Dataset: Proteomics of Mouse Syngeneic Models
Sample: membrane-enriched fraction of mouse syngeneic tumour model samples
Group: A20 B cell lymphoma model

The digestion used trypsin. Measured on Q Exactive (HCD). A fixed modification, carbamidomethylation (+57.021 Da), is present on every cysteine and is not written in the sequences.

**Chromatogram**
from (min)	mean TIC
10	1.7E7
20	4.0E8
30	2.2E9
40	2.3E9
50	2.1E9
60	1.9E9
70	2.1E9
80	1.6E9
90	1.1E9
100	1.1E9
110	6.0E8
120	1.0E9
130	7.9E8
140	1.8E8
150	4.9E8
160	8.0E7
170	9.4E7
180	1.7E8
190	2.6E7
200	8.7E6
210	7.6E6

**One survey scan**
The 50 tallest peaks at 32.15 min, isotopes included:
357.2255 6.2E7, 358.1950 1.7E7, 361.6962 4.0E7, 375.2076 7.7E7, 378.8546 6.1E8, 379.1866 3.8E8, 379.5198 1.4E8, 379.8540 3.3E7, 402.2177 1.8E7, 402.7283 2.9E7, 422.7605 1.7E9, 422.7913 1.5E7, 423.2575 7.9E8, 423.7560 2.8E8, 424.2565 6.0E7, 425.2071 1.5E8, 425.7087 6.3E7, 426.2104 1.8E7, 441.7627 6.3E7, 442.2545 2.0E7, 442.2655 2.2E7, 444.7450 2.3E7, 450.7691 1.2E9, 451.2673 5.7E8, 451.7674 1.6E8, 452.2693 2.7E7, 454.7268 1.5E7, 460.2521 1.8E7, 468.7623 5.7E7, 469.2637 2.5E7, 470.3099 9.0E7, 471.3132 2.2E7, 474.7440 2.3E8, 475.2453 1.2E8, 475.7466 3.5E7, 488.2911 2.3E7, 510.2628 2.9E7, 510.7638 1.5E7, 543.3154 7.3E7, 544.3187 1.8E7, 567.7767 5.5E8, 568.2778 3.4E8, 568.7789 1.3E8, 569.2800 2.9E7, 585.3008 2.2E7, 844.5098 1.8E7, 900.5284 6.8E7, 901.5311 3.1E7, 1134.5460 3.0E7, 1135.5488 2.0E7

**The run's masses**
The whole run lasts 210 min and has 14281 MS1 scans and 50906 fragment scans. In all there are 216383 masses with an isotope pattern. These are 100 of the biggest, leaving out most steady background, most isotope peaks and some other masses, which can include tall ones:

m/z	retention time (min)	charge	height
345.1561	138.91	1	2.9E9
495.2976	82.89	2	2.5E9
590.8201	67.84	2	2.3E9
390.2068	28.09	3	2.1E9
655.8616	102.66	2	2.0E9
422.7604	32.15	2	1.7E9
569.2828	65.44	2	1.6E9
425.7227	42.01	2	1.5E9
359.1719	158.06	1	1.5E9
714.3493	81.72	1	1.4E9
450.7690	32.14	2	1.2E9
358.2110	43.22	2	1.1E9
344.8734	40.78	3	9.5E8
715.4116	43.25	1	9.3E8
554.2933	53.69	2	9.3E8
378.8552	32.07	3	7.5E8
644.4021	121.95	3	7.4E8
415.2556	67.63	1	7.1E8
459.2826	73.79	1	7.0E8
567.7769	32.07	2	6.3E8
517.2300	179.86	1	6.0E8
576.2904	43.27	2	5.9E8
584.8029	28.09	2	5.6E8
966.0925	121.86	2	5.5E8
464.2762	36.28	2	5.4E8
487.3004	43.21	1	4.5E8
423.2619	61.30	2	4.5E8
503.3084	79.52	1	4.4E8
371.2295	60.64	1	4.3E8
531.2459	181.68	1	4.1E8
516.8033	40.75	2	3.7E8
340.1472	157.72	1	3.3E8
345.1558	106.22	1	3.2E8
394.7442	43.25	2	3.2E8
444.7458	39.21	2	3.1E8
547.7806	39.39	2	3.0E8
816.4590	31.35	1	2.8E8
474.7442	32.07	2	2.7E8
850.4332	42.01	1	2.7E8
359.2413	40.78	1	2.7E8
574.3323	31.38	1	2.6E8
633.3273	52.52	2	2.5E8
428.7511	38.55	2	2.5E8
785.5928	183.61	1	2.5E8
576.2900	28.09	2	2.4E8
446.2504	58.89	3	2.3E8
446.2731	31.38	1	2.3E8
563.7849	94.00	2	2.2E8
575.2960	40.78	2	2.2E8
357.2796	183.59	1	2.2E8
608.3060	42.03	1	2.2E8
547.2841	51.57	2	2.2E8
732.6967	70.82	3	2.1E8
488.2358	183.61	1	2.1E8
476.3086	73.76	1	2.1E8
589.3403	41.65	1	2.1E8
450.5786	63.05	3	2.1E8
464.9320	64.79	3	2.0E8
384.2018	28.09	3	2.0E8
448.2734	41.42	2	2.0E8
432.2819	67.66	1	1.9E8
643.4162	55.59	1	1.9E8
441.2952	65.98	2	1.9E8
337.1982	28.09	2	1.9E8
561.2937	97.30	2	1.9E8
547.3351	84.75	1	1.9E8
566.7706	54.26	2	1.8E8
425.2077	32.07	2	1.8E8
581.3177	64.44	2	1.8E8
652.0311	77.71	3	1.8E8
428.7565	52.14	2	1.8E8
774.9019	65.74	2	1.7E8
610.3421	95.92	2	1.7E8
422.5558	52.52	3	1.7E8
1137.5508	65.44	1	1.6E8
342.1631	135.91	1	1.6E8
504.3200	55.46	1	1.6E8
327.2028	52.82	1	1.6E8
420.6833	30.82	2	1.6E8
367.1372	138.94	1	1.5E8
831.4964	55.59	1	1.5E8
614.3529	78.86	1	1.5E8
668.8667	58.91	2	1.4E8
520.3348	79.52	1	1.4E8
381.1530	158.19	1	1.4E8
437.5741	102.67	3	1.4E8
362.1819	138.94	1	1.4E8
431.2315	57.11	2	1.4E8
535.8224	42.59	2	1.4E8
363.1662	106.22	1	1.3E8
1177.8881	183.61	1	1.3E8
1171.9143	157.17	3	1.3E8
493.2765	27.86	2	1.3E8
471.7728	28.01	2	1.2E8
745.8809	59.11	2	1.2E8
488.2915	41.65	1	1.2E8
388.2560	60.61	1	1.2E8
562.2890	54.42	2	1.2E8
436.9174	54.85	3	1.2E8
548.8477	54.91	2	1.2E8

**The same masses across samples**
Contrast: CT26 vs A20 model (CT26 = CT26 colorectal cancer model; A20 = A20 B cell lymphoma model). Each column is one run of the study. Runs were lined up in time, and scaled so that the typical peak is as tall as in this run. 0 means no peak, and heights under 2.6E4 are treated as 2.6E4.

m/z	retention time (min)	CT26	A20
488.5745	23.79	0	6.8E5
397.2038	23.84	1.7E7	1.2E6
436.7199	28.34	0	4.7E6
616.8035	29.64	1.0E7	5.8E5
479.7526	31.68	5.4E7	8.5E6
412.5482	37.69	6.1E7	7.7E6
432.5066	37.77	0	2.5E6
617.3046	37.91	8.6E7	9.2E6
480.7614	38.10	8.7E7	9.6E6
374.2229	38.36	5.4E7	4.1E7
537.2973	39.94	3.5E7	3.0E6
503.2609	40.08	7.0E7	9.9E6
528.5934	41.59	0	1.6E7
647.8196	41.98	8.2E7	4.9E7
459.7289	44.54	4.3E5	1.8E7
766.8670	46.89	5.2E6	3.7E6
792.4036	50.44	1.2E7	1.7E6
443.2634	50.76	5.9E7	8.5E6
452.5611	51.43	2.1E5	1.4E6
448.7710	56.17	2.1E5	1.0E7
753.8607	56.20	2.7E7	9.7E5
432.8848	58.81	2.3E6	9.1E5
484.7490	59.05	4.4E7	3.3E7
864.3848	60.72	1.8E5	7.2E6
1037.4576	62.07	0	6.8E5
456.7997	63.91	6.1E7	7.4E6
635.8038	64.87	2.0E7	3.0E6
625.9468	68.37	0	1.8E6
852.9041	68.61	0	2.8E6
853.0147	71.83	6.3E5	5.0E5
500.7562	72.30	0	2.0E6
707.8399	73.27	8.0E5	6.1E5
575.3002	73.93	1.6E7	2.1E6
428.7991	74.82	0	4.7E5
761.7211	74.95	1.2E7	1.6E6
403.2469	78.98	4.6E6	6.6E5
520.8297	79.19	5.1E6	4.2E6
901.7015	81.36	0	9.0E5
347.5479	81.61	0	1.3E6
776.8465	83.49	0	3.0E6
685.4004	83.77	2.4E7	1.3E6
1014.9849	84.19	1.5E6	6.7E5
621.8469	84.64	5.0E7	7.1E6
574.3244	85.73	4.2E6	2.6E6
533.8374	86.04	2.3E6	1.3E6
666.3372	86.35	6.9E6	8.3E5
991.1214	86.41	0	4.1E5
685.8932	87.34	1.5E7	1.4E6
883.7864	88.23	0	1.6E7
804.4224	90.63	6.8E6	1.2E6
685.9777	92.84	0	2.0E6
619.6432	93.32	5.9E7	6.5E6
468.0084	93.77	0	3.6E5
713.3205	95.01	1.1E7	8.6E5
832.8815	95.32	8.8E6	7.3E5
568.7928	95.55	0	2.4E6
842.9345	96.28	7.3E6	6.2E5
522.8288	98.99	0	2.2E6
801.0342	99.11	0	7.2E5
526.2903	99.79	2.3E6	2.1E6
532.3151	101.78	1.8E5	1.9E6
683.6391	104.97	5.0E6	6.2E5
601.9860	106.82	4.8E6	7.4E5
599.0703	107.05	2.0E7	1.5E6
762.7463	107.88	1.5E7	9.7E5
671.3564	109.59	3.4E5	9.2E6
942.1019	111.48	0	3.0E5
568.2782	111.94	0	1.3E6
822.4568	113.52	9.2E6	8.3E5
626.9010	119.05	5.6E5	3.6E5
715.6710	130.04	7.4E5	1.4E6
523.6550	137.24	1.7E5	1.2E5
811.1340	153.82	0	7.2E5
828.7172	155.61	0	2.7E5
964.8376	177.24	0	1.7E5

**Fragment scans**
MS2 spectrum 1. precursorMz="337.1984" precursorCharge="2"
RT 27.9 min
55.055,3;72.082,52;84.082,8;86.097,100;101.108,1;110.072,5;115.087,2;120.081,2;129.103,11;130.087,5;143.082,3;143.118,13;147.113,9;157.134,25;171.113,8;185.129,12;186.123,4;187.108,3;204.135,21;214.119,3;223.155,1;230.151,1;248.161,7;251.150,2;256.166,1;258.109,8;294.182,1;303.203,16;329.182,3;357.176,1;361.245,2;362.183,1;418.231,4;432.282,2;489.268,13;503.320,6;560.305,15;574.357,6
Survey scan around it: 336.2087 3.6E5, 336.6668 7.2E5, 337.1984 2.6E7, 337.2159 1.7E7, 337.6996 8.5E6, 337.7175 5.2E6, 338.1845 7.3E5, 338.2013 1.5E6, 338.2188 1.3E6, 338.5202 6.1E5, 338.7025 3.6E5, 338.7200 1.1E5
Best candidate: LAADVGK - high, 99%
Identified fragments: 72.082: imm(V) | 84.082: imm(K-NH3) | 86.097: imm(L/I) | 101.108: imm(K) | 115.087: int AA-CO | 129.103: y1-H2O | 130.087: y1-NH3 | 143.082: int AA | 147.113: y1 | 157.134: a2 | 185.129: b2 | 186.123: y2-H2O | 187.108: y2-NH3 | 204.135: y2 | 256.166: b3 | 258.109: int AAD | 303.203: y3 | 357.176: int AADV | 418.231: y4 | 489.268: y5 | 560.305: y6

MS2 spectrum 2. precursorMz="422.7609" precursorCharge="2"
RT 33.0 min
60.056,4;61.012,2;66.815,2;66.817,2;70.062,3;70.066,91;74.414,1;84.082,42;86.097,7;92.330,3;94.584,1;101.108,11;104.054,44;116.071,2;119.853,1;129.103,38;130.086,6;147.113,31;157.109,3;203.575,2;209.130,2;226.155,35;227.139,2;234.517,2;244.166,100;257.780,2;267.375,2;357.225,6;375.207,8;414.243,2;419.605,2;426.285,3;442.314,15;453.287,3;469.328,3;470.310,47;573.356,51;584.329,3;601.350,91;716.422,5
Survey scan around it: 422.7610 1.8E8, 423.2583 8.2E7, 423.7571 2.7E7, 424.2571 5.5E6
Best candidate: RVTIMPK - high, 99%
Identified fragments: 70.066: imm(P) | 84.082: imm(K-NH3) | 86.097: imm(L/I) | 101.108: imm(K) | 104.054: imm(M) | 129.103: y1-H2O | 130.086: y1-NH3 | 147.113: y1 | 226.155: y2-H2O | 227.139: y2-NH3 | 244.166: y2 | 357.225: b3 | 375.207: y3 | 414.243: parent-NH3^2 | 442.314: a4 | 453.287: b4-NH3 | 470.310: b4 | 573.356: a5 | 584.329: b5-NH3 | 601.350: b5

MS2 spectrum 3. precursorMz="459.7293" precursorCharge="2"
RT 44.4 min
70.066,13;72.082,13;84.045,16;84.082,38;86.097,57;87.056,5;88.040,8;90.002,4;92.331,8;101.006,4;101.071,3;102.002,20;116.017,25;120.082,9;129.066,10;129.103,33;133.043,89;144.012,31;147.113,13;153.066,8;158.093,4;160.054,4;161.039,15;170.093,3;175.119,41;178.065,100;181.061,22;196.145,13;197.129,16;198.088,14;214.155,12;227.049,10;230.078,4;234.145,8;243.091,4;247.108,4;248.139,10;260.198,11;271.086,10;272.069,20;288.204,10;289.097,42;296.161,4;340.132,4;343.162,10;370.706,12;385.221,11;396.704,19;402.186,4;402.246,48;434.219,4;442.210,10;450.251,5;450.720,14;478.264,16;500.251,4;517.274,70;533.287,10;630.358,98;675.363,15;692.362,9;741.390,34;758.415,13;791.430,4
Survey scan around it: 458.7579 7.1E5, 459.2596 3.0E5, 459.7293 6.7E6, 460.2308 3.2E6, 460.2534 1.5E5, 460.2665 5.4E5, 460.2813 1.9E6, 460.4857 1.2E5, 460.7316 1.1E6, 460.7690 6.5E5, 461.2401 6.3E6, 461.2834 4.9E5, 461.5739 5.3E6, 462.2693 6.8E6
Best candidate: CQLDNLR - high, 99%
Identified fragments: 84.045: imm(Q-NH3) | 86.097: imm(L/I) | 87.056: imm(N) | 88.040: imm(D) | 101.071: imm(Q) | 133.043: a1 | 158.093: y1-NH3 | 175.119: y1 | 230.078: int DN | 271.086: b2-H2O | 272.069: b2-NH3 | 288.204: y2 | 289.097: b2 | 343.162: int LDN | 370.706: y6-H2O^2 | 385.221: y3-NH3 | 402.186: b3 | 402.246: y3 | 450.720: parent-H2O^2 | 500.251: y4-NH3 | 517.274: y4 | 630.358: y5 | 741.390: y6-NH3 | 758.415: y6

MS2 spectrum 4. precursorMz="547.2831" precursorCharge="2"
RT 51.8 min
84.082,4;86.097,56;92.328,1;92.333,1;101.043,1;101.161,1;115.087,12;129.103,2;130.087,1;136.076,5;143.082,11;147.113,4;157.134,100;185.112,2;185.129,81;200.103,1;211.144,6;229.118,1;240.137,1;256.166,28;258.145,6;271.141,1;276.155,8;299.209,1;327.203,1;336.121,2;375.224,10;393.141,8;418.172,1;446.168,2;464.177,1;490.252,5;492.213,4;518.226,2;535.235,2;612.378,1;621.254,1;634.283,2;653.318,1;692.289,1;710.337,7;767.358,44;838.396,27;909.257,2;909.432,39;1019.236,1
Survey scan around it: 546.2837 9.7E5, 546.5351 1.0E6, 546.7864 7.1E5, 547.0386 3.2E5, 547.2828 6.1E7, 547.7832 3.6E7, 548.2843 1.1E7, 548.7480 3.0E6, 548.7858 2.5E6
Best candidate: ALAAGGYDVEK - high, 99%
Identified fragments: 84.082: imm(K-NH3) | 86.097: imm(L/I) | 115.087: int AA-CO | 129.103: y1-H2O | 130.087: y1-NH3 | 136.076: imm(Y) | 143.082: int AA | 147.113: y1 | 157.134: a2 | 185.129: b2 | 200.103: int AAG | 229.118: int VE | 256.166: b3 | 258.145: y2-H2O | 276.155: y2 | 299.209: a4 | 327.203: b4 | 336.121: int GYD | 375.224: y3 | 393.141: int GGYD | 490.252: y4 | 653.318: y5 | 710.337: y6 | 767.358: y7 | 838.396: y8 | 909.432: y9

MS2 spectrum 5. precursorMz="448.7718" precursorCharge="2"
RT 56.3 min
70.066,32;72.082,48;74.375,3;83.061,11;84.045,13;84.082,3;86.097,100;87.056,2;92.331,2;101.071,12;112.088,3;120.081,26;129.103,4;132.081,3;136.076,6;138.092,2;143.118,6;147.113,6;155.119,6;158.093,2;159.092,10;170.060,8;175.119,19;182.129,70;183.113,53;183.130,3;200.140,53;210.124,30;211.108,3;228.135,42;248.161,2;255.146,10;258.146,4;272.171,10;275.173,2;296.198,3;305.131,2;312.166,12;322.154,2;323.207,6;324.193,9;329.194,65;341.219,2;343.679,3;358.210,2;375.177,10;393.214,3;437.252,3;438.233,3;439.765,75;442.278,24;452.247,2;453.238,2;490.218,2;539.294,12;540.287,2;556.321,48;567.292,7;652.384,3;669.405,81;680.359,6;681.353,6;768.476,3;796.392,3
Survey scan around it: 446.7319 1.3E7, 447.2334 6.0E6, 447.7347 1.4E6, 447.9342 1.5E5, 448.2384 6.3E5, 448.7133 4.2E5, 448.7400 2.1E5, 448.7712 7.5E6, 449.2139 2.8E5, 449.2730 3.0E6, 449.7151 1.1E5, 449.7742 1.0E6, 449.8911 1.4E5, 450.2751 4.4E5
Best candidate: QVLNIGPR - high, 99%
Identified fragments: 70.066: imm(P) | 72.082: imm(V) | 84.045: imm(Q-NH3) | 86.097: imm(L/I) | 87.056: imm(N) | 101.071: a1 | 112.088: imm(R-NH3) | 158.093: y1-NH3 | 175.119: y1 | 200.140: a2 | 210.124: b2-H2O | 211.108: b2-NH3 | 228.135: b2 | 255.146: y2-NH3 | 272.171: y2 | 312.166: y3-NH3 | 323.207: b3-H2O | 324.193: b3-NH3 | 329.194: y3 | 341.219: b3 | 437.252: b4-H2O | 438.233: b4-NH3 | 439.765: parent-H2O^2 | 442.278: y4 | 539.294: y5-NH3 | 556.321: y5 | 652.384: y6-NH3 | 669.405: y6 | 768.476: y7

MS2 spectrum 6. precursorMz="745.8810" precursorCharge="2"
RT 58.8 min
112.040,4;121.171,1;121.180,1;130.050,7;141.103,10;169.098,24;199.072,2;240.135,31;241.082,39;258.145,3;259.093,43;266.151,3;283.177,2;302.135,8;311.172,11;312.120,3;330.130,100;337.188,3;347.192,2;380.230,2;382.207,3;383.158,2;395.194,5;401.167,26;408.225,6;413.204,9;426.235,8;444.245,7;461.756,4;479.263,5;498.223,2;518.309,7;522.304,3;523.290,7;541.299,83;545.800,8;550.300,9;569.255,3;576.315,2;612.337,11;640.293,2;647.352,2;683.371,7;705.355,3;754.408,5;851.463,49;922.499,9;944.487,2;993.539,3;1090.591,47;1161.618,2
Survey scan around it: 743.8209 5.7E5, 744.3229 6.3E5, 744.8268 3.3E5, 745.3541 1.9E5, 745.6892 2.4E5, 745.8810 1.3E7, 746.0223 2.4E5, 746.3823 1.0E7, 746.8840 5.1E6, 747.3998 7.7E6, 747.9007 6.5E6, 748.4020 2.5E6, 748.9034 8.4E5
Best candidate: (+42.01)-SEAAPAAPAAAPPAEK - high, 99%
Identified fragments: 130.050: b1 | 141.103: int AP-CO | 169.098: int AP | 240.135: int AAP | 241.082: b2-H2O | 258.145: y2-H2O | 259.093: b2 | 266.151: int APP | 302.135: a3 | 311.172: int AAPA | 312.120: b3-H2O | 330.130: b3 | 337.188: int PAAP | 347.192: y3 | 383.158: b4-H2O | 395.194: int PPAE | 401.167: b4 | 408.225: int PAAPA | 426.235: y9^2 | 444.245: y4 | 461.756: y10^2 | 479.263: int PAAPAA | 498.223: b5 | 523.290: y5-H2O | 541.299: y5 | 545.800: y12^2 | 569.255: b6 | 612.337: y6 | 640.293: b7 | 683.371: y7 | 754.408: y8 | 851.463: y9 | 922.499: y10 | 993.539: y11 | 1090.591: y12 | 1161.618: y13

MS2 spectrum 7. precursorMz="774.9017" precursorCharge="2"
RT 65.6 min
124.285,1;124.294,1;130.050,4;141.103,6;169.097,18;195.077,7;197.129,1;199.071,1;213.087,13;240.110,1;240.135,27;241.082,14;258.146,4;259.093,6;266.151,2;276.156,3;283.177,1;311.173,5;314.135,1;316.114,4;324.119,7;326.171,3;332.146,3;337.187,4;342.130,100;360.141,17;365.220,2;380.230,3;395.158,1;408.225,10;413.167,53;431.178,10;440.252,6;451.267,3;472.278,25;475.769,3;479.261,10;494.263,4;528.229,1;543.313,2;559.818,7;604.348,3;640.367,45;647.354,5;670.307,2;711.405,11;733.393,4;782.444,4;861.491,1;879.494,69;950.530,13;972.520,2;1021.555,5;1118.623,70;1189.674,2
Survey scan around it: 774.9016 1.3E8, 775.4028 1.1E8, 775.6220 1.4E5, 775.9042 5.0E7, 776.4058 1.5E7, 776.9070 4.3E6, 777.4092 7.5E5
Best candidate: (+42.01)-SETAPAAPAAPAPVEK - high, 99%
Identified fragments: 130.050: b1 | 141.103: int AP-CO | 169.097: int AP | 197.129: int PV | 240.135: int APA | 241.082: b2-H2O | 258.146: y2-H2O | 259.093: b2 | 266.151: int PAP | 276.156: y2 | 311.173: int APAA | 326.171: int PVE | 332.146: a3 | 337.187: int PAAP | 342.130: b3-H2O | 360.141: b3 | 365.220: int PAPV | 408.225: int PAAPA | 413.167: b4-H2O | 431.178: b4 | 440.252: y9^2 | 472.278: y4 | 475.769: y10^2 | 479.261: int PAAPAA | 494.263: int PAPVE | 528.229: b5 | 543.313: y5 | 559.818: y12^2 | 640.367: y6 | 670.307: b7 | 711.405: y7 | 782.444: y8 | 861.491: y9-H2O | 879.494: y9 | 950.530: y10 | 1118.623: y12

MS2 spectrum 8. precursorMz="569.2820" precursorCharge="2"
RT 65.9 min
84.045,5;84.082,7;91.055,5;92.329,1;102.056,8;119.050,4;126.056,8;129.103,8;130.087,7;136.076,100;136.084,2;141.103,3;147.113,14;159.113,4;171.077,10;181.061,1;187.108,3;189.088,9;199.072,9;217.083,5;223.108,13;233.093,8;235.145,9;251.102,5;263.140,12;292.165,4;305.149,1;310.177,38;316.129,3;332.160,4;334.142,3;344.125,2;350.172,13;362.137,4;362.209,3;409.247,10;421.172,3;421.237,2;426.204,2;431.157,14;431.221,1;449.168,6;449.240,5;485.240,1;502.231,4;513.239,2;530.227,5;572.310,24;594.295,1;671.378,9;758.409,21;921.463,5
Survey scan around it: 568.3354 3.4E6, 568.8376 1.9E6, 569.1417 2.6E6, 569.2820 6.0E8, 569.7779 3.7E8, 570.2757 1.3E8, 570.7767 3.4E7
Best candidate: ESYSVYVYK - high, 99%
Identified fragments: 84.045: imm(E-H2O) | 84.082: imm(K-NH3) | 102.056: a1 | 129.103: y1-H2O | 130.087: y1-NH3 | 136.076: imm(Y) | 147.113: y1 | 159.113: int SV-CO | 187.108: int SV | 189.088: a2 | 199.072: b2-H2O | 217.083: b2 | 223.108: int SY-CO | 233.093: int SY-H2O | 235.145: int VY-CO | 251.102: int SY | 263.140: int VY | 292.165: y2-H2O | 310.177: y2 | 332.160: int YSV-H2O | 350.172: int YSV | 362.137: b3-H2O | 362.209: int VYV | 409.247: y3 | 426.204: int YVY | 449.168: b4-H2O | 449.240: int SVYV | 513.239: int YSVY | 572.310: y4 | 671.378: y5 | 758.409: y6

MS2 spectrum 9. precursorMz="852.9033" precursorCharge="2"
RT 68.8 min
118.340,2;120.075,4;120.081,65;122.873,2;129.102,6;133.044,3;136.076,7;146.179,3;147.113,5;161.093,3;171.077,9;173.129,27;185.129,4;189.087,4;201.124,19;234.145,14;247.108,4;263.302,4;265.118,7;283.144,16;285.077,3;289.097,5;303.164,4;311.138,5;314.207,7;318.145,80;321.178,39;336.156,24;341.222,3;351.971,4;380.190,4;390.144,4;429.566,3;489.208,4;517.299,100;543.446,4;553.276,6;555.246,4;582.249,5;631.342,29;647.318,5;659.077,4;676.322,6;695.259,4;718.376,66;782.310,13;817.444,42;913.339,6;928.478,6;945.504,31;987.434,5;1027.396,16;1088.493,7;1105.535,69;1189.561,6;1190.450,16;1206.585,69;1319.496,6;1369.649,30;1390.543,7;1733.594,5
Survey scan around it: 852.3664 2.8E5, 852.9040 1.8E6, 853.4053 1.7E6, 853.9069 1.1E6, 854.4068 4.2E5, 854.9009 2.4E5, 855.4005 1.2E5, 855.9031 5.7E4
Best candidate: STFYTCQVSNPVSSK - high, 99%
Identified fragments: 120.081: imm(F) | 129.102: y1-H2O | 133.044: imm(C(cam)) | 136.076: imm(Y) | 147.113: y1 | 161.093: a2 | 171.077: b2-H2O | 189.087: b2 | 234.145: y2 | 247.108: int YT-H2O | 265.118: int YT | 283.144: int FY-CO | 289.097: int CQ | 303.164: y3-H2O | 311.138: int FY | 318.145: b3-H2O | 321.178: y3 | 336.156: b3 | 390.144: int TCQ | 517.299: y5 | 553.276: y10^2 | 631.342: y6 | 676.322: y12-H2O^2 | 718.376: y7 | 817.444: y8 | 928.478: y9-NH3 | 945.504: y9 | 987.434: b8 | 1105.535: y10 | 1189.561: y11-NH3 | 1206.585: y11 | 1369.649: y12

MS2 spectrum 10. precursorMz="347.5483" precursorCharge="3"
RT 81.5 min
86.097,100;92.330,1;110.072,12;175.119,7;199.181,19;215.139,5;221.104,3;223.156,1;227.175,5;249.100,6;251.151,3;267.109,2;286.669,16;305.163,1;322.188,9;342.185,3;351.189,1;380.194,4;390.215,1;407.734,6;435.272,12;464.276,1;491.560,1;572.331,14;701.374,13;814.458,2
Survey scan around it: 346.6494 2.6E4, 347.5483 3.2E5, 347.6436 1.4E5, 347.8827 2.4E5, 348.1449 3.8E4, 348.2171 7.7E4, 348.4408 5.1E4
Best candidate: ILLEHIFR - high, 99%
Identified fragments: 86.097: imm(L/I) | 110.072: imm(H) | 175.119: y1 | 199.181: a2 | 223.156: int HI-CO | 227.175: b2 | 249.100: int EH-H2O | 251.151: int HI | 267.109: int EH | 286.669: y4^2 | 305.163: y2-NH3 | 322.188: y2 | 342.185: y5-H2O^2 | 351.189: y5^2 | 380.194: int LEH | 407.734: y6^2 | 435.272: y3 | 464.276: y7^2 | 572.331: y4 | 701.374: y5 | 814.458: y6

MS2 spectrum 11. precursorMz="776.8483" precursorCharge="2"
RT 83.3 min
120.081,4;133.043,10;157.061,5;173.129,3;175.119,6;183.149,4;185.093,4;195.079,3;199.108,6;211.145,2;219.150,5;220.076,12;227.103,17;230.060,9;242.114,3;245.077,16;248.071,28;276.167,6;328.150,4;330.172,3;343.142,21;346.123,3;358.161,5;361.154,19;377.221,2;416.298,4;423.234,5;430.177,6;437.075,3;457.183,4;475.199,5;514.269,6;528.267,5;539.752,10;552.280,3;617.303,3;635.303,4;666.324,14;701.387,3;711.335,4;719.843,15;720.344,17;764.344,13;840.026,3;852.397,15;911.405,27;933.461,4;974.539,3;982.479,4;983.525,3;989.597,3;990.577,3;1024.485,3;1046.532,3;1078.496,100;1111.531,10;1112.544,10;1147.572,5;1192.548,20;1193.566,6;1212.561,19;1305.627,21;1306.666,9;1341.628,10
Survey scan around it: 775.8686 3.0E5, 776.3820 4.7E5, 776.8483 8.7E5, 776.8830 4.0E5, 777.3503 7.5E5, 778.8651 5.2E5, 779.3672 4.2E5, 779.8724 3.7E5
Best candidate: CSLNPEWNETFR - high, 99%
Identified fragments: 120.081: imm(F) | 133.043: a1 | 175.119: y1 | 199.108: int PE-CO | 220.076: a2 | 227.103: int PE | 230.060: b2-H2O | 248.071: b2 | 343.142: b3-H2O | 361.154: b3 | 423.234: y3 | 457.183: b4-H2O | 475.199: b4 | 539.752: y8^2 | 552.280: y4 | 666.324: y5 | 852.397: y6 | 1078.496: y8 | 1192.548: y9 | 1305.627: y10

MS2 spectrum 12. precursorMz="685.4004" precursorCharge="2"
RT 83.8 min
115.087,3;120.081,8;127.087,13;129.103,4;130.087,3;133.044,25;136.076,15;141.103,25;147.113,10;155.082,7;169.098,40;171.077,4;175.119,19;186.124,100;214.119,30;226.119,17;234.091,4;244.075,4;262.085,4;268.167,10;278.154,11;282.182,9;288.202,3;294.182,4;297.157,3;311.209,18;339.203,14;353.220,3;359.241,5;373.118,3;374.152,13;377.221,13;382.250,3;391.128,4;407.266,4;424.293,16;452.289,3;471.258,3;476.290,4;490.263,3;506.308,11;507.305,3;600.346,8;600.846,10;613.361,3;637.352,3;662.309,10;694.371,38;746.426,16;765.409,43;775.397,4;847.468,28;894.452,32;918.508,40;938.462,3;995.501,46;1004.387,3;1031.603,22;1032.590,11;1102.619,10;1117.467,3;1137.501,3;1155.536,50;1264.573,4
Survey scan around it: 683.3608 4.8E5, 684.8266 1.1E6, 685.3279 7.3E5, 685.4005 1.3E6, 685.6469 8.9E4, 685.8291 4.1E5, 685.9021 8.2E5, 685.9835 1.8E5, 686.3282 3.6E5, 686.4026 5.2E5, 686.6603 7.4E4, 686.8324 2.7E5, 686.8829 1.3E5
Best candidate: LGPALATGNVVVMK - high, 99%
Identified fragments: 129.103: y1-H2O | 130.087: y1-NH3 | 147.113: y1 | 226.119: int GPA | 268.167: b3 | 278.154: y2 | 282.182: int PAL | 311.209: a4 | 339.203: b4 | 353.220: int PALA | 377.221: y3 | 424.293: a5 | 452.289: b5 | 476.290: y4 | 600.346: y12^2 | 600.846: y12^2+i | 746.426: y7 | 847.468: y8 | 918.508: y9 | 1031.603: y10 | 1102.619: y11
Probably co-isolated: NVCTEAGMFAIR (2+), giving 175.119: y1 | 214.119: b2 | 288.202: y2 | 359.241: y3 | 374.152: b3 | 506.308: y4 | 637.352: y5 | 694.371: y6 | 765.409: y7 | 894.452: y8 | 995.501: y9 | 1155.536: y10

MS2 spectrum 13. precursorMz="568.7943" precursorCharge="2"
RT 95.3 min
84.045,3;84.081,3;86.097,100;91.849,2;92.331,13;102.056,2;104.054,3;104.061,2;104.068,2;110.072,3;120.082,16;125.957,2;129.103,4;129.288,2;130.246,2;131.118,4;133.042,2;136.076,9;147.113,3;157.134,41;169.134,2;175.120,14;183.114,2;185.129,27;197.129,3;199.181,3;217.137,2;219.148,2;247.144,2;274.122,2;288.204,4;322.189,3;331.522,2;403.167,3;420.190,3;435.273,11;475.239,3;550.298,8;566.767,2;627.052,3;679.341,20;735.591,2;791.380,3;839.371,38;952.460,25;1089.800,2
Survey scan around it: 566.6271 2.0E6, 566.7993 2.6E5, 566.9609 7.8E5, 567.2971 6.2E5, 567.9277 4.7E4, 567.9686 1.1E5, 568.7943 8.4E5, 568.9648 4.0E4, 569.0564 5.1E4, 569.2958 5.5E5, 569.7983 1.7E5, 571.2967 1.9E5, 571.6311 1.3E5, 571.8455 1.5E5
Best candidate: ALLCEDLFR - high, 99%
Identified fragments: 84.045: imm(E-H2O) | 86.097: imm(L/I) | 102.056: imm(E) | 120.082: imm(F) | 133.042: imm(C(cam)) | 157.134: a2 | 175.120: y1 | 185.129: b2 | 274.122: int LC | 322.189: y2 | 403.167: int LCE | 420.190: y6^2 | 435.273: y3 | 550.298: y4 | 679.341: y5 | 839.371: y6 | 952.460: y7

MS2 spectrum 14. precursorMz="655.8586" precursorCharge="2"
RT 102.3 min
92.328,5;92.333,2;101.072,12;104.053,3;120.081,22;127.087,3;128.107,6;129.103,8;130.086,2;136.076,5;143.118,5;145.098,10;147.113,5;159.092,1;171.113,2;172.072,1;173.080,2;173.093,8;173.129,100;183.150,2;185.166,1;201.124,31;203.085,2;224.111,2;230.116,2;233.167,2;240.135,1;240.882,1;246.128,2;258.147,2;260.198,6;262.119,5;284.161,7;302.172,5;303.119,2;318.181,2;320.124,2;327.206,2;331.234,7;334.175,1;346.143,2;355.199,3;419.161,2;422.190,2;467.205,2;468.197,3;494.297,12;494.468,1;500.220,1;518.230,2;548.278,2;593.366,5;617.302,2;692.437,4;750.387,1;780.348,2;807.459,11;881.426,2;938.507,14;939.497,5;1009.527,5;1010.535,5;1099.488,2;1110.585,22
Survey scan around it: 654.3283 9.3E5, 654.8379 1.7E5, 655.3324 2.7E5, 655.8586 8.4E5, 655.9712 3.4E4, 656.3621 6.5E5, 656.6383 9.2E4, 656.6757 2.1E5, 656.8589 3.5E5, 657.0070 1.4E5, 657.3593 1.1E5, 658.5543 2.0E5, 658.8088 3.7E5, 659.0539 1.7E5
Best candidate: TVTAMDVVYALK - high, 99%
Identified fragments: 104.053: imm(M) | 129.103: y1-H2O | 130.086: y1-NH3 | 136.076: imm(Y) | 145.098: int TA-CO | 147.113: y1 | 173.093: int TA | 173.129: a2 | 201.124: b2 | 203.085: int AM | 260.198: y2 | 284.161: b3-H2O | 302.172: b3 | 331.234: y3 | 334.175: int VYA | 346.143: int MDV | 355.199: b4-H2O | 419.161: int TAMD | 494.297: y4 | 593.366: y5 | 692.437: y6 | 807.459: y7 | 938.507: y8 | 1110.585: y10

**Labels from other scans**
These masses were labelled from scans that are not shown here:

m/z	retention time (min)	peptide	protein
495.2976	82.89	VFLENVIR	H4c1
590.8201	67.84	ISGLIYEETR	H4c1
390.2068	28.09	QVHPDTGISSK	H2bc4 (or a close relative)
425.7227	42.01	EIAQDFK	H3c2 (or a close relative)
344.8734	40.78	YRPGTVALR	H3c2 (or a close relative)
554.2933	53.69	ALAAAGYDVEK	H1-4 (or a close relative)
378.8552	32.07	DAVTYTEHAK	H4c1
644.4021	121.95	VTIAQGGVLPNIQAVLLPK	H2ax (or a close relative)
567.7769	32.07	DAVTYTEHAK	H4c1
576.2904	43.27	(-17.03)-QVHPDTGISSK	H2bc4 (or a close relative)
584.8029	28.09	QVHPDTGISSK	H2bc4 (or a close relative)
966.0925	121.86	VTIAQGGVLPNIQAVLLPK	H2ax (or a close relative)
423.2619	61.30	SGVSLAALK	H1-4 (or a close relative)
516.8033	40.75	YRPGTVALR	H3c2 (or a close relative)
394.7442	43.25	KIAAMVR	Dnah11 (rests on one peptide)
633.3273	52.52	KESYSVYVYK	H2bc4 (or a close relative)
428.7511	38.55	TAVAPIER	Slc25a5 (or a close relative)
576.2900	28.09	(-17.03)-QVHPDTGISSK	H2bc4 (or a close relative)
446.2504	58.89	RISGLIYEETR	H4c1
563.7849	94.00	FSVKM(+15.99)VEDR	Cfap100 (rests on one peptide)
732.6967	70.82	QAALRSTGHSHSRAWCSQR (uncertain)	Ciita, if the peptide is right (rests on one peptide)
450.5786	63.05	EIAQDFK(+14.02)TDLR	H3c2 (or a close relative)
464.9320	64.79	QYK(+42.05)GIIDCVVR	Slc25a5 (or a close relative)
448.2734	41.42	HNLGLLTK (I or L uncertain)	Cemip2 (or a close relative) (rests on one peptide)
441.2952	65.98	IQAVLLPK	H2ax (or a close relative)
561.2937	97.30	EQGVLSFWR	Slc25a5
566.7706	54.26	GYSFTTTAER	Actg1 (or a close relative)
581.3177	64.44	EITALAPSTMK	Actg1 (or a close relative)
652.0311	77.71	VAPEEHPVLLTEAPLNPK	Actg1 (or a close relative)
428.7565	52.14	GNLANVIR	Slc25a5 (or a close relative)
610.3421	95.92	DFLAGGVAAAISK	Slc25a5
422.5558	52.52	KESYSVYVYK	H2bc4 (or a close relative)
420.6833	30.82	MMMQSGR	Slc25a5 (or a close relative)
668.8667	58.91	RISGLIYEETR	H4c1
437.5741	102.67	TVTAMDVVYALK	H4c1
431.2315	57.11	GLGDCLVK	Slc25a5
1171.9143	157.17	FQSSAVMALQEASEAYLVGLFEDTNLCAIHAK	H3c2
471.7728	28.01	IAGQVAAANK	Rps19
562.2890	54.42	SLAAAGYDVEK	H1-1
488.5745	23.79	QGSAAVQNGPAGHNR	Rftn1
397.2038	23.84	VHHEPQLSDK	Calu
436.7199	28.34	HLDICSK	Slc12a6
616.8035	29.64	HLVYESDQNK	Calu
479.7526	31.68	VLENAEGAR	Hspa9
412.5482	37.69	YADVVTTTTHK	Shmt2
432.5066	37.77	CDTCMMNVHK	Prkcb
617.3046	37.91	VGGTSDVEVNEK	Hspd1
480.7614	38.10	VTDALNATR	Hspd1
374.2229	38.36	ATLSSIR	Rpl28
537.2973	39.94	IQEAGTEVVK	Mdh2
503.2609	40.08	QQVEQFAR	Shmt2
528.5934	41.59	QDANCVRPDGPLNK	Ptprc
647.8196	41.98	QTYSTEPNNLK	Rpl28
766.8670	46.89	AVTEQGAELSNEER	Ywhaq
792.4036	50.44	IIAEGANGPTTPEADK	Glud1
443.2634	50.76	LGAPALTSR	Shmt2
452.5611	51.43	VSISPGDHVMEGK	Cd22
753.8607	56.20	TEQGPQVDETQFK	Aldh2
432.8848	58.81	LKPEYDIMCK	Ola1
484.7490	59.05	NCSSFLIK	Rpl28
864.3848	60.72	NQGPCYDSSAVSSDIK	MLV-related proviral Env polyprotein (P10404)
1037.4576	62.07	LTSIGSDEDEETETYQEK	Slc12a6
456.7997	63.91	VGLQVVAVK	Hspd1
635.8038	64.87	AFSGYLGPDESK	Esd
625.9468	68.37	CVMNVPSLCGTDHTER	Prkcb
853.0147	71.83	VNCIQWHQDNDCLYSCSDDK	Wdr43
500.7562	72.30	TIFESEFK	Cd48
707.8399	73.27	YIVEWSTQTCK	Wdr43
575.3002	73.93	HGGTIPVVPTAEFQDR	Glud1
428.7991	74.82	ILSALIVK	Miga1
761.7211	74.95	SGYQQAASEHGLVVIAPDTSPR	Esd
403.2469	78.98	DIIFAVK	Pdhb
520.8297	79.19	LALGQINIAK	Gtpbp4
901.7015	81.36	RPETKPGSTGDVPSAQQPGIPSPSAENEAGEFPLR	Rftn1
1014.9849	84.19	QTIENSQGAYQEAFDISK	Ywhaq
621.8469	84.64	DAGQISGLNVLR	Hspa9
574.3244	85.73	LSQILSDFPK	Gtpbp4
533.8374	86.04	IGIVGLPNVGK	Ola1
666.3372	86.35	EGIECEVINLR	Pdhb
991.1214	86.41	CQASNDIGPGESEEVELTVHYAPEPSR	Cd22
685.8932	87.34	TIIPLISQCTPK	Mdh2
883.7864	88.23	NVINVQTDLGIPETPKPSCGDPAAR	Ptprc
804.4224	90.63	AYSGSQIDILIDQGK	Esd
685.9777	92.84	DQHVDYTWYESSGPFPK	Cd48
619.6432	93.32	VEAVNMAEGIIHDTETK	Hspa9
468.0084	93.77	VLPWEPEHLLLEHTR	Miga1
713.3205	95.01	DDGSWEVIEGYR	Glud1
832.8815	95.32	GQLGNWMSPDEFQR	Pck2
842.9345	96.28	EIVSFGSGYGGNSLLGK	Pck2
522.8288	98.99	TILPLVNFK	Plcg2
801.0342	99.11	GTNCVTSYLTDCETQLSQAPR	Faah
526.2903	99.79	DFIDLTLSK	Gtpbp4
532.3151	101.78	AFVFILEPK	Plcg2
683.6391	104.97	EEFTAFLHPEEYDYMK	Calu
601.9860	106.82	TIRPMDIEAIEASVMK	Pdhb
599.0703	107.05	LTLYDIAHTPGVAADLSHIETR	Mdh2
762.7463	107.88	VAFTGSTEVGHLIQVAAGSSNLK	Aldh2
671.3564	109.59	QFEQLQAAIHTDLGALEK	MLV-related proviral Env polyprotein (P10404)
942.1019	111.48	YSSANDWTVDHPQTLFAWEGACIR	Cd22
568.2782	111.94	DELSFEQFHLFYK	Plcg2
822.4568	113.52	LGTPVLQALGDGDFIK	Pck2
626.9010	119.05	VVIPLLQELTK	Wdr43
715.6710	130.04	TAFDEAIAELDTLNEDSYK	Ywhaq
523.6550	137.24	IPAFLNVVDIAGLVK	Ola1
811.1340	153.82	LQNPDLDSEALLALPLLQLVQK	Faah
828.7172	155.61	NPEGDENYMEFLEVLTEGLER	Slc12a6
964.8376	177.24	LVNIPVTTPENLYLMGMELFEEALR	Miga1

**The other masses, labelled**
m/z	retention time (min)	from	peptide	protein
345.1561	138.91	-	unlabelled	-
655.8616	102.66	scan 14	TVTAMDVVYALK	H4c1
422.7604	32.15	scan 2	RVTIMPK	H3c2 (or a close relative)
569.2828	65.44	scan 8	ESYSVYVYK	H2bc4 (or a close relative)
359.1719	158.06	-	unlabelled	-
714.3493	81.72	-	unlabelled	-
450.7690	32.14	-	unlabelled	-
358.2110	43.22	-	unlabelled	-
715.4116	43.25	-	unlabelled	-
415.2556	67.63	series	probably a PEG-type polymer or detergent, one of a series 44.026 Da apart in neutral mass	-
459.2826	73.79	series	probably a PEG-type polymer or detergent, one of a series 44.026 Da apart in neutral mass	-
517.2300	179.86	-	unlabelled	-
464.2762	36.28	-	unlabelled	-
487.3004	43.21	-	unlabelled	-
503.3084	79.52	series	probably a PEG-type polymer or detergent, one of a series 44.026 Da apart in neutral mass	-
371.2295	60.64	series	probably a PEG-type polymer or detergent, one of a series 44.026 Da apart in neutral mass	-
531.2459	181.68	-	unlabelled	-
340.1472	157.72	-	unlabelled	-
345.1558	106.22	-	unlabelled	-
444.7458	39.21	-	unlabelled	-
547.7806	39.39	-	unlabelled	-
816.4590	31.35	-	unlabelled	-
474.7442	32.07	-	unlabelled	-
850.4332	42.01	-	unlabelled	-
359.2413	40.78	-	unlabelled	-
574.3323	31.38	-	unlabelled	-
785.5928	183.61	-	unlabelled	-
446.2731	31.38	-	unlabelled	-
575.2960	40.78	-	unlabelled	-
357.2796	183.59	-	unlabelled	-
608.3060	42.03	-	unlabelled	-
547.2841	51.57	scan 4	ALAAGGYDVEK	H1-5
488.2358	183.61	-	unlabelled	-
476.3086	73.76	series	probably a PEG-type polymer or detergent, one of a series 44.026 Da apart in neutral mass	-
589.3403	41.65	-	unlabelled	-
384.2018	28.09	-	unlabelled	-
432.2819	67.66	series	probably a PEG-type polymer or detergent, one of a series 44.026 Da apart in neutral mass	-
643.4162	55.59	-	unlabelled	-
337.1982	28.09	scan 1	LAADVGK	Slc25a5 (or a close relative)
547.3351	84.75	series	probably a PEG-type polymer or detergent, one of a series 44.026 Da apart in neutral mass	-
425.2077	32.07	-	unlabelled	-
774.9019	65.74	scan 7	(+42.01)-SETAPAAPAAPAPVEK	H1-3
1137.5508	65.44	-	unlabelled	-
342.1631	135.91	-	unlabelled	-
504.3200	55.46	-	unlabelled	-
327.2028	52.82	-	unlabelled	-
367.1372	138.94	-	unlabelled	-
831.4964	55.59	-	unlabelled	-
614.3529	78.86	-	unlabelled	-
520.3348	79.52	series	probably a PEG-type polymer or detergent, one of a series 44.026 Da apart in neutral mass	-
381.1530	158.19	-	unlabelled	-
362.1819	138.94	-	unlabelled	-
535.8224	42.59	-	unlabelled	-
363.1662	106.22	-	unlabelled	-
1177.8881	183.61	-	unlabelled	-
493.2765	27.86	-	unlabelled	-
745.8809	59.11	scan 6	(+42.01)-SEAAPAAPAAAPPAEK	H1-2
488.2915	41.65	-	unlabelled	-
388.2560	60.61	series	probably a PEG-type polymer or detergent, one of a series 44.026 Da apart in neutral mass	-
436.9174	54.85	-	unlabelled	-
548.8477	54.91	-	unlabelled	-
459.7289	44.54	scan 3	CQLDNLR	Ptprc
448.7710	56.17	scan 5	QVLNIGPR	MLV-related proviral Env polyprotein (P10404)
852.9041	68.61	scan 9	STFYTCQVSNPVSSK	Cd48
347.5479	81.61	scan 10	ILLEHIFR	Rftn1
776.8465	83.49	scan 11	CSLNPEWNETFR	Prkcb
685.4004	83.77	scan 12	LGPALATGNVVVMK	Aldh2
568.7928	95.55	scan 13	ALLCEDLFR	Faah

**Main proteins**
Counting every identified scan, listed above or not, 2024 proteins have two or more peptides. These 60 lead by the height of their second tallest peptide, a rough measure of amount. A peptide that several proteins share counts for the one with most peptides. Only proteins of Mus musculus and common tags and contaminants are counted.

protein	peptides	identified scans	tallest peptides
Histone H4 (H4c1, P62806)	22	168	2.5E9 2.3E9 2.0E9
Histone H2B type 1-C/E/G (H2bc4, Q6ZWY9) (or a close relative)	17	130	2.5E9 2.1E9 1.8E9
Histone H2AX (H2ax, P27661)	22	97	2.6E9 1.6E9 7.4E8
Histone H3.2 (H3c2, P84228)	23	236	1.7E9 1.5E9 1.3E9
Histone H1.4 (H1-4, P43274)	13	35	9.3E8 4.5E8 2.5E8
ADP/ATP translocase 2 (Slc25a5, P51881)	29	115	2.5E8 2.0E8 1.9E8
Actin, cytoplasmic 2 (Actg1, P63260)	29	166	1.9E8 1.8E8 1.8E8
Histone H1.3 (H1-3, P43277)	3	13	5.6E8 1.7E8 6.1E5
Histone H1.5 (H1-5, P43276)	9	27	2.2E8 1.6E8 6.5E7
Histone H1.2 (H1-2, P15864)	3	12	1.2E8 1.0E8 7.1E6
Large ribosomal subunit protein uL4 (Rpl4, Q9D8E6)	31	92	9.9E7 9.5E7 6.4E7
Elongation factor 1-alpha 1 (Eef1a1, P10126)	30	109	1.6E8 9.4E7 8.9E7
H-2 class II histocompatibility antigen, A-D beta chain (H2-Ab1, P01921)	19	67	1.2E8 9.0E7 7.3E7
Ubiquitin-ribosomal protein eS31 fusion protein (Rps27a, P62983)	13	70	1.1E8 8.9E7 4.3E7
Solute carrier family 25 member 3 (Slc25a3, Q8VEM8)	19	46	1.2E8 8.9E7 4.6E7
Large ribosomal subunit protein uL30 (Rpl7, P14148)	20	53	8.4E7 8.0E7 7.3E7
Large ribosomal subunit protein eL18 (Rpl18, P35980)	9	26	8.6E7 7.9E7 5.7E7
Glyceraldehyde-3-phosphate dehydrogenase (Gapdh, P16858)	27	95	1.1E8 7.4E7 5.8E7
Histone H1.1 (H1-1, P43275)	7	25	1.2E8 7.1E7 3.8E7
Large ribosomal subunit protein eL6 (Rpl6, P47911)	14	47	7.1E7 7.0E7 6.5E7
Large ribosomal subunit protein uL2 (Rpl8, P62918)	14	37	7.7E7 6.9E7 5.2E7
Large ribosomal subunit protein eL13 (Rpl13, P47963)	7	19	7.7E7 6.9E7 5.9E7
Prohibitin-2 (Phb2, O35129)	18	60	8.5E7 6.7E7 5.2E7
H-2 class II histocompatibility antigen, A-D alpha chain (H2-Aa, P04228)	5	27	1.1E8 6.5E7 4.9E7
Nucleolin (Ncl, P09405)	27	71	7.4E7 6.2E7 6.1E7
Calnexin (Canx, P35564)	38	116	6.3E7 6.1E7 5.7E7
Small ribosomal subunit protein eS6 (Rps6, P62754)	10	34	6.9E7 6.0E7 5.3E7
Small ribosomal subunit protein uS13 (Rps18, P62270)	11	33	6.5E7 5.9E7 5.0E7
Tubulin alpha-1B chain (Tuba1b, P05213) (or a close relative)	25	96	6.8E7 5.8E7 5.0E7
L-lactate dehydrogenase A chain (Ldha, P06151)	25	68	6.1E7 5.8E7 5.4E7
Pyruvate kinase PKM (Pkm, P52480)	38	128	6.0E7 5.6E7 4.2E7
Large ribosomal subunit protein uL3 (Rpl3, P27659)	21	84	6.0E7 5.6E7 5.6E7
Prohibitin 1 (Phb1, P67778)	19	70	5.8E7 5.4E7 5.4E7
Small ribosomal subunit protein uS5 (Rps2, P25444)	20	61	6.1E7 5.3E7 5.3E7
IgE-binding protein (Iap, P03975)	15	58	1.2E8 5.3E7 4.0E7
Small ribosomal subunit protein eS8 (Rps8, P62242)	11	44	5.4E7 5.2E7 4.9E7
Small ribosomal subunit protein uS4 (Rps9, Q6ZWN5)	14	34	7.3E7 5.2E7 5.0E7
Heat shock protein HSP 90-beta (Hsp90ab1, P11499)	44	142	5.9E7 4.9E7 4.1E7
Large ribosomal subunit protein eL15 (Rpl15, Q9CZM2)	13	42	8.3E7 4.9E7 4.6E7
Large ribosomal subunit protein uL23 (Rpl23a, P62751)	10	34	6.0E7 4.9E7 3.0E7
Large ribosomal subunit protein eL28 (Rpl28, P41105)	7	17	8.2E7 4.9E7 4.1E7
Putative gag-pol protein (gag-pol, A0A346I7J8)	35	56	7.3E7 4.8E7 4.0E7
Large ribosomal subunit protein eL32 (Rpl32, P62911)	8	18	5.8E7 4.8E7 4.6E7
Large ribosomal subunit protein eL24 (Rpl24, Q8BP67)	5	12	5.7E7 4.6E7 4.4E7
Lamin-B1 (Lmnb1, P14733)	50	124	4.8E7 4.5E7 4.4E7
Heat shock cognate 71 kDa protein (Hspa8, P63017)	38	110	7.6E7 4.5E7 4.4E7
H-2 class II histocompatibility antigen gamma chain (Cd74, P04441)	14	40	5.4E7 4.5E7 3.0E7
Heterogeneous nuclear ribonucleoproteins C1/C2 (Hnrnpc, Q9Z204)	17	39	5.5E7 4.5E7 3.4E7
Large ribosomal subunit protein uL15 (Rpl27a, P14115)	7	19	6.3E7 4.5E7 2.2E7
Large ribosomal subunit protein eL14 (Rpl14, Q9CR57)	7	18	6.3E7 4.5E7 4.4E7
Large ribosomal subunit protein eL36 (Rpl36, P47964)	3	10	5.9E7 4.5E7 4.1E7
Large ribosomal subunit protein eL27 (Rpl27, P61358)	7	21	5.9E7 4.3E7 4.0E7
ATP synthase peripheral stalk subunit b, mitochondrial (Atp5pb, Q9CQQ7)	15	43	4.9E7 4.2E7 4.0E7
H-2 class II histocompatibility antigen, E-D beta chain (P01915)	14	30	5.9E7 4.1E7 3.1E7
Non-selective voltage-gated ion channel VDAC2 (Vdac2, Q60930)	17	47	5.6E7 4.0E7 3.8E7
Small ribosomal subunit protein uS15 (Rps13, P62301)	12	32	5.3E7 4.0E7 3.9E7
Alpha-enolase (Eno1, P17182)	27	106	4.1E7 3.9E7 3.7E7
Large ribosomal subunit protein P2 (Rplp2, P99027)	10	22	3.9E7 3.9E7 2.0E7
Large ribosomal subunit protein eL34 (Rpl34, Q9D1R9)	7	12	4.0E7 3.9E7 3.7E7
Tubulin beta-5 chain (Tubb5, P99024)	30	116	6.1E7 3.8E7 3.7E7

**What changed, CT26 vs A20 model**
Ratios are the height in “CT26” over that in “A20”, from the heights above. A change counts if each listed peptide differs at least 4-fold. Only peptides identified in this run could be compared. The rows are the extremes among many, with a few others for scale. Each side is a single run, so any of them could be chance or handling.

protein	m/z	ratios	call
Aldehyde dehydrogenase, mitochondrial (Aldh2, P47738)	685.4004, 762.7463, 753.8607	18, 15, 28	up in CT26
Calumenin (Calu, O35887)	397.2038, 683.6391, 616.8035	14, 8.1, 17	up in CT26
Phosphoenolpyruvate carboxykinase [GTP], mitochondrial (Pck2, Q8BH04)	822.4568, 832.8815, 842.9345	11, 12, 12	up in CT26
Malate dehydrogenase, mitochondrial (Mdh2, P08249)	537.2973, 599.0703, 685.8932	12, 13, 11	up in CT26
60 kDa heat shock protein, mitochondrial (Hspd1, P63038)	480.7614, 617.3046, 456.7997	9.1, 9.3, 8.2	up in CT26
Glutamate dehydrogenase 1, mitochondrial (Glud1, P26443)	575.3002, 792.4036, 713.3205	7.6, 7.1, 13	up in CT26
Serine hydroxymethyltransferase, mitochondrial (Shmt2, Q9CZN7)	503.2609, 443.2634, 412.5482	7.1, 6.9, 7.9	up in CT26
Stress-70 protein, mitochondrial (Hspa9, P38647)	479.7526, 621.8469, 619.6432	6.4, 7, 9.1	up in CT26
Pyruvate dehydrogenase E1 component subunit beta, mitochondrial (Pdhb, Q9D051)	666.3372, 601.9860, 403.2469	8.3, 6.5, 7	up in CT26
S-formylglutathione hydrolase (Esd, Q9R0P3)	635.8038, 761.7211, 804.4224	6.7, 7.5, 5.7	up in CT26
Obg-like ATPase 1 (Ola1, Q9CZ30)	533.8374, 432.8848, 523.6550	1.8, 2.5, 1.4	no clear difference
14-3-3 protein theta (Ywhaq, P68254)	766.8670, 715.6710, 1014.9849	1.4, 0.53, 2.2	no clear difference
Large ribosomal subunit protein eL28 (Rpl28, P41105)	647.8196, 374.2229, 484.7490	1.7, 1.3, 1.3	no clear difference
WD repeat-containing protein 43 (Wdr43, Q6ZQL4)	707.8399, 853.0147, 626.9010	1.3, 1.3, 1.6	no clear difference
GTP-binding protein 4 (Gtpbp4, Q99ME9)	520.8297, 574.3244, 526.2903	1.2, 1.6, 1.1	no clear difference
B-cell receptor CD22 (Cd22, P35329)	452.5611, 991.1214, 942.1019	0.15, under 0.063, under 0.087	down in CT26
Mitoguardin 1 (Miga1, Q4QQM5)	428.7991, 468.0084, 964.8376	under 0.055, under 0.072, under 0.15	down in CT26, where it was not detected
Solute carrier family 12 member 6 (Slc12a6, Q924N4)	436.7199, 1037.4576, 828.7172	under 0.0055, under 0.038, under 0.096	down in CT26, where it was not detected
Fatty-acid amide hydrolase 1 (Faah, O08914)	568.7928, 811.1340, 801.0342	under 0.011, under 0.036, under 0.036	down in CT26, where it was not detected
Raftlin (Rftn1, Q6A0D4)	347.5479, 901.7015, 488.5745	under 0.02, under 0.029, under 0.038	down in CT26, where it was not detected
MLV-related proviral Env polyprotein (P10404)	448.7710, 671.3564, 864.3848	0.021, 0.037, 0.025	down in CT26
1-phosphatidylinositol 4,5-bisphosphate phosphodiesterase gamma-2 (Plcg2, Q8CIH5)	522.8288, 532.3151, 568.2782	under 0.012, 0.095, under 0.02	down in CT26
CD48 antigen (Cd48, P18181)	852.9041, 500.7562, 685.9777	under 0.0093, under 0.013, under 0.013	down in CT26, where it was not detected
Protein kinase C beta type (Prkcb, P68404)	776.8465, 432.5066, 625.9468	under 0.0087, under 0.01, under 0.014	down in CT26, where it was not detected
Receptor-type tyrosine-protein phosphatase C (Ptprc, P06800)	459.7289, 883.7864, 528.5934	0.024, under 0.0016, under 0.0016	down in CT26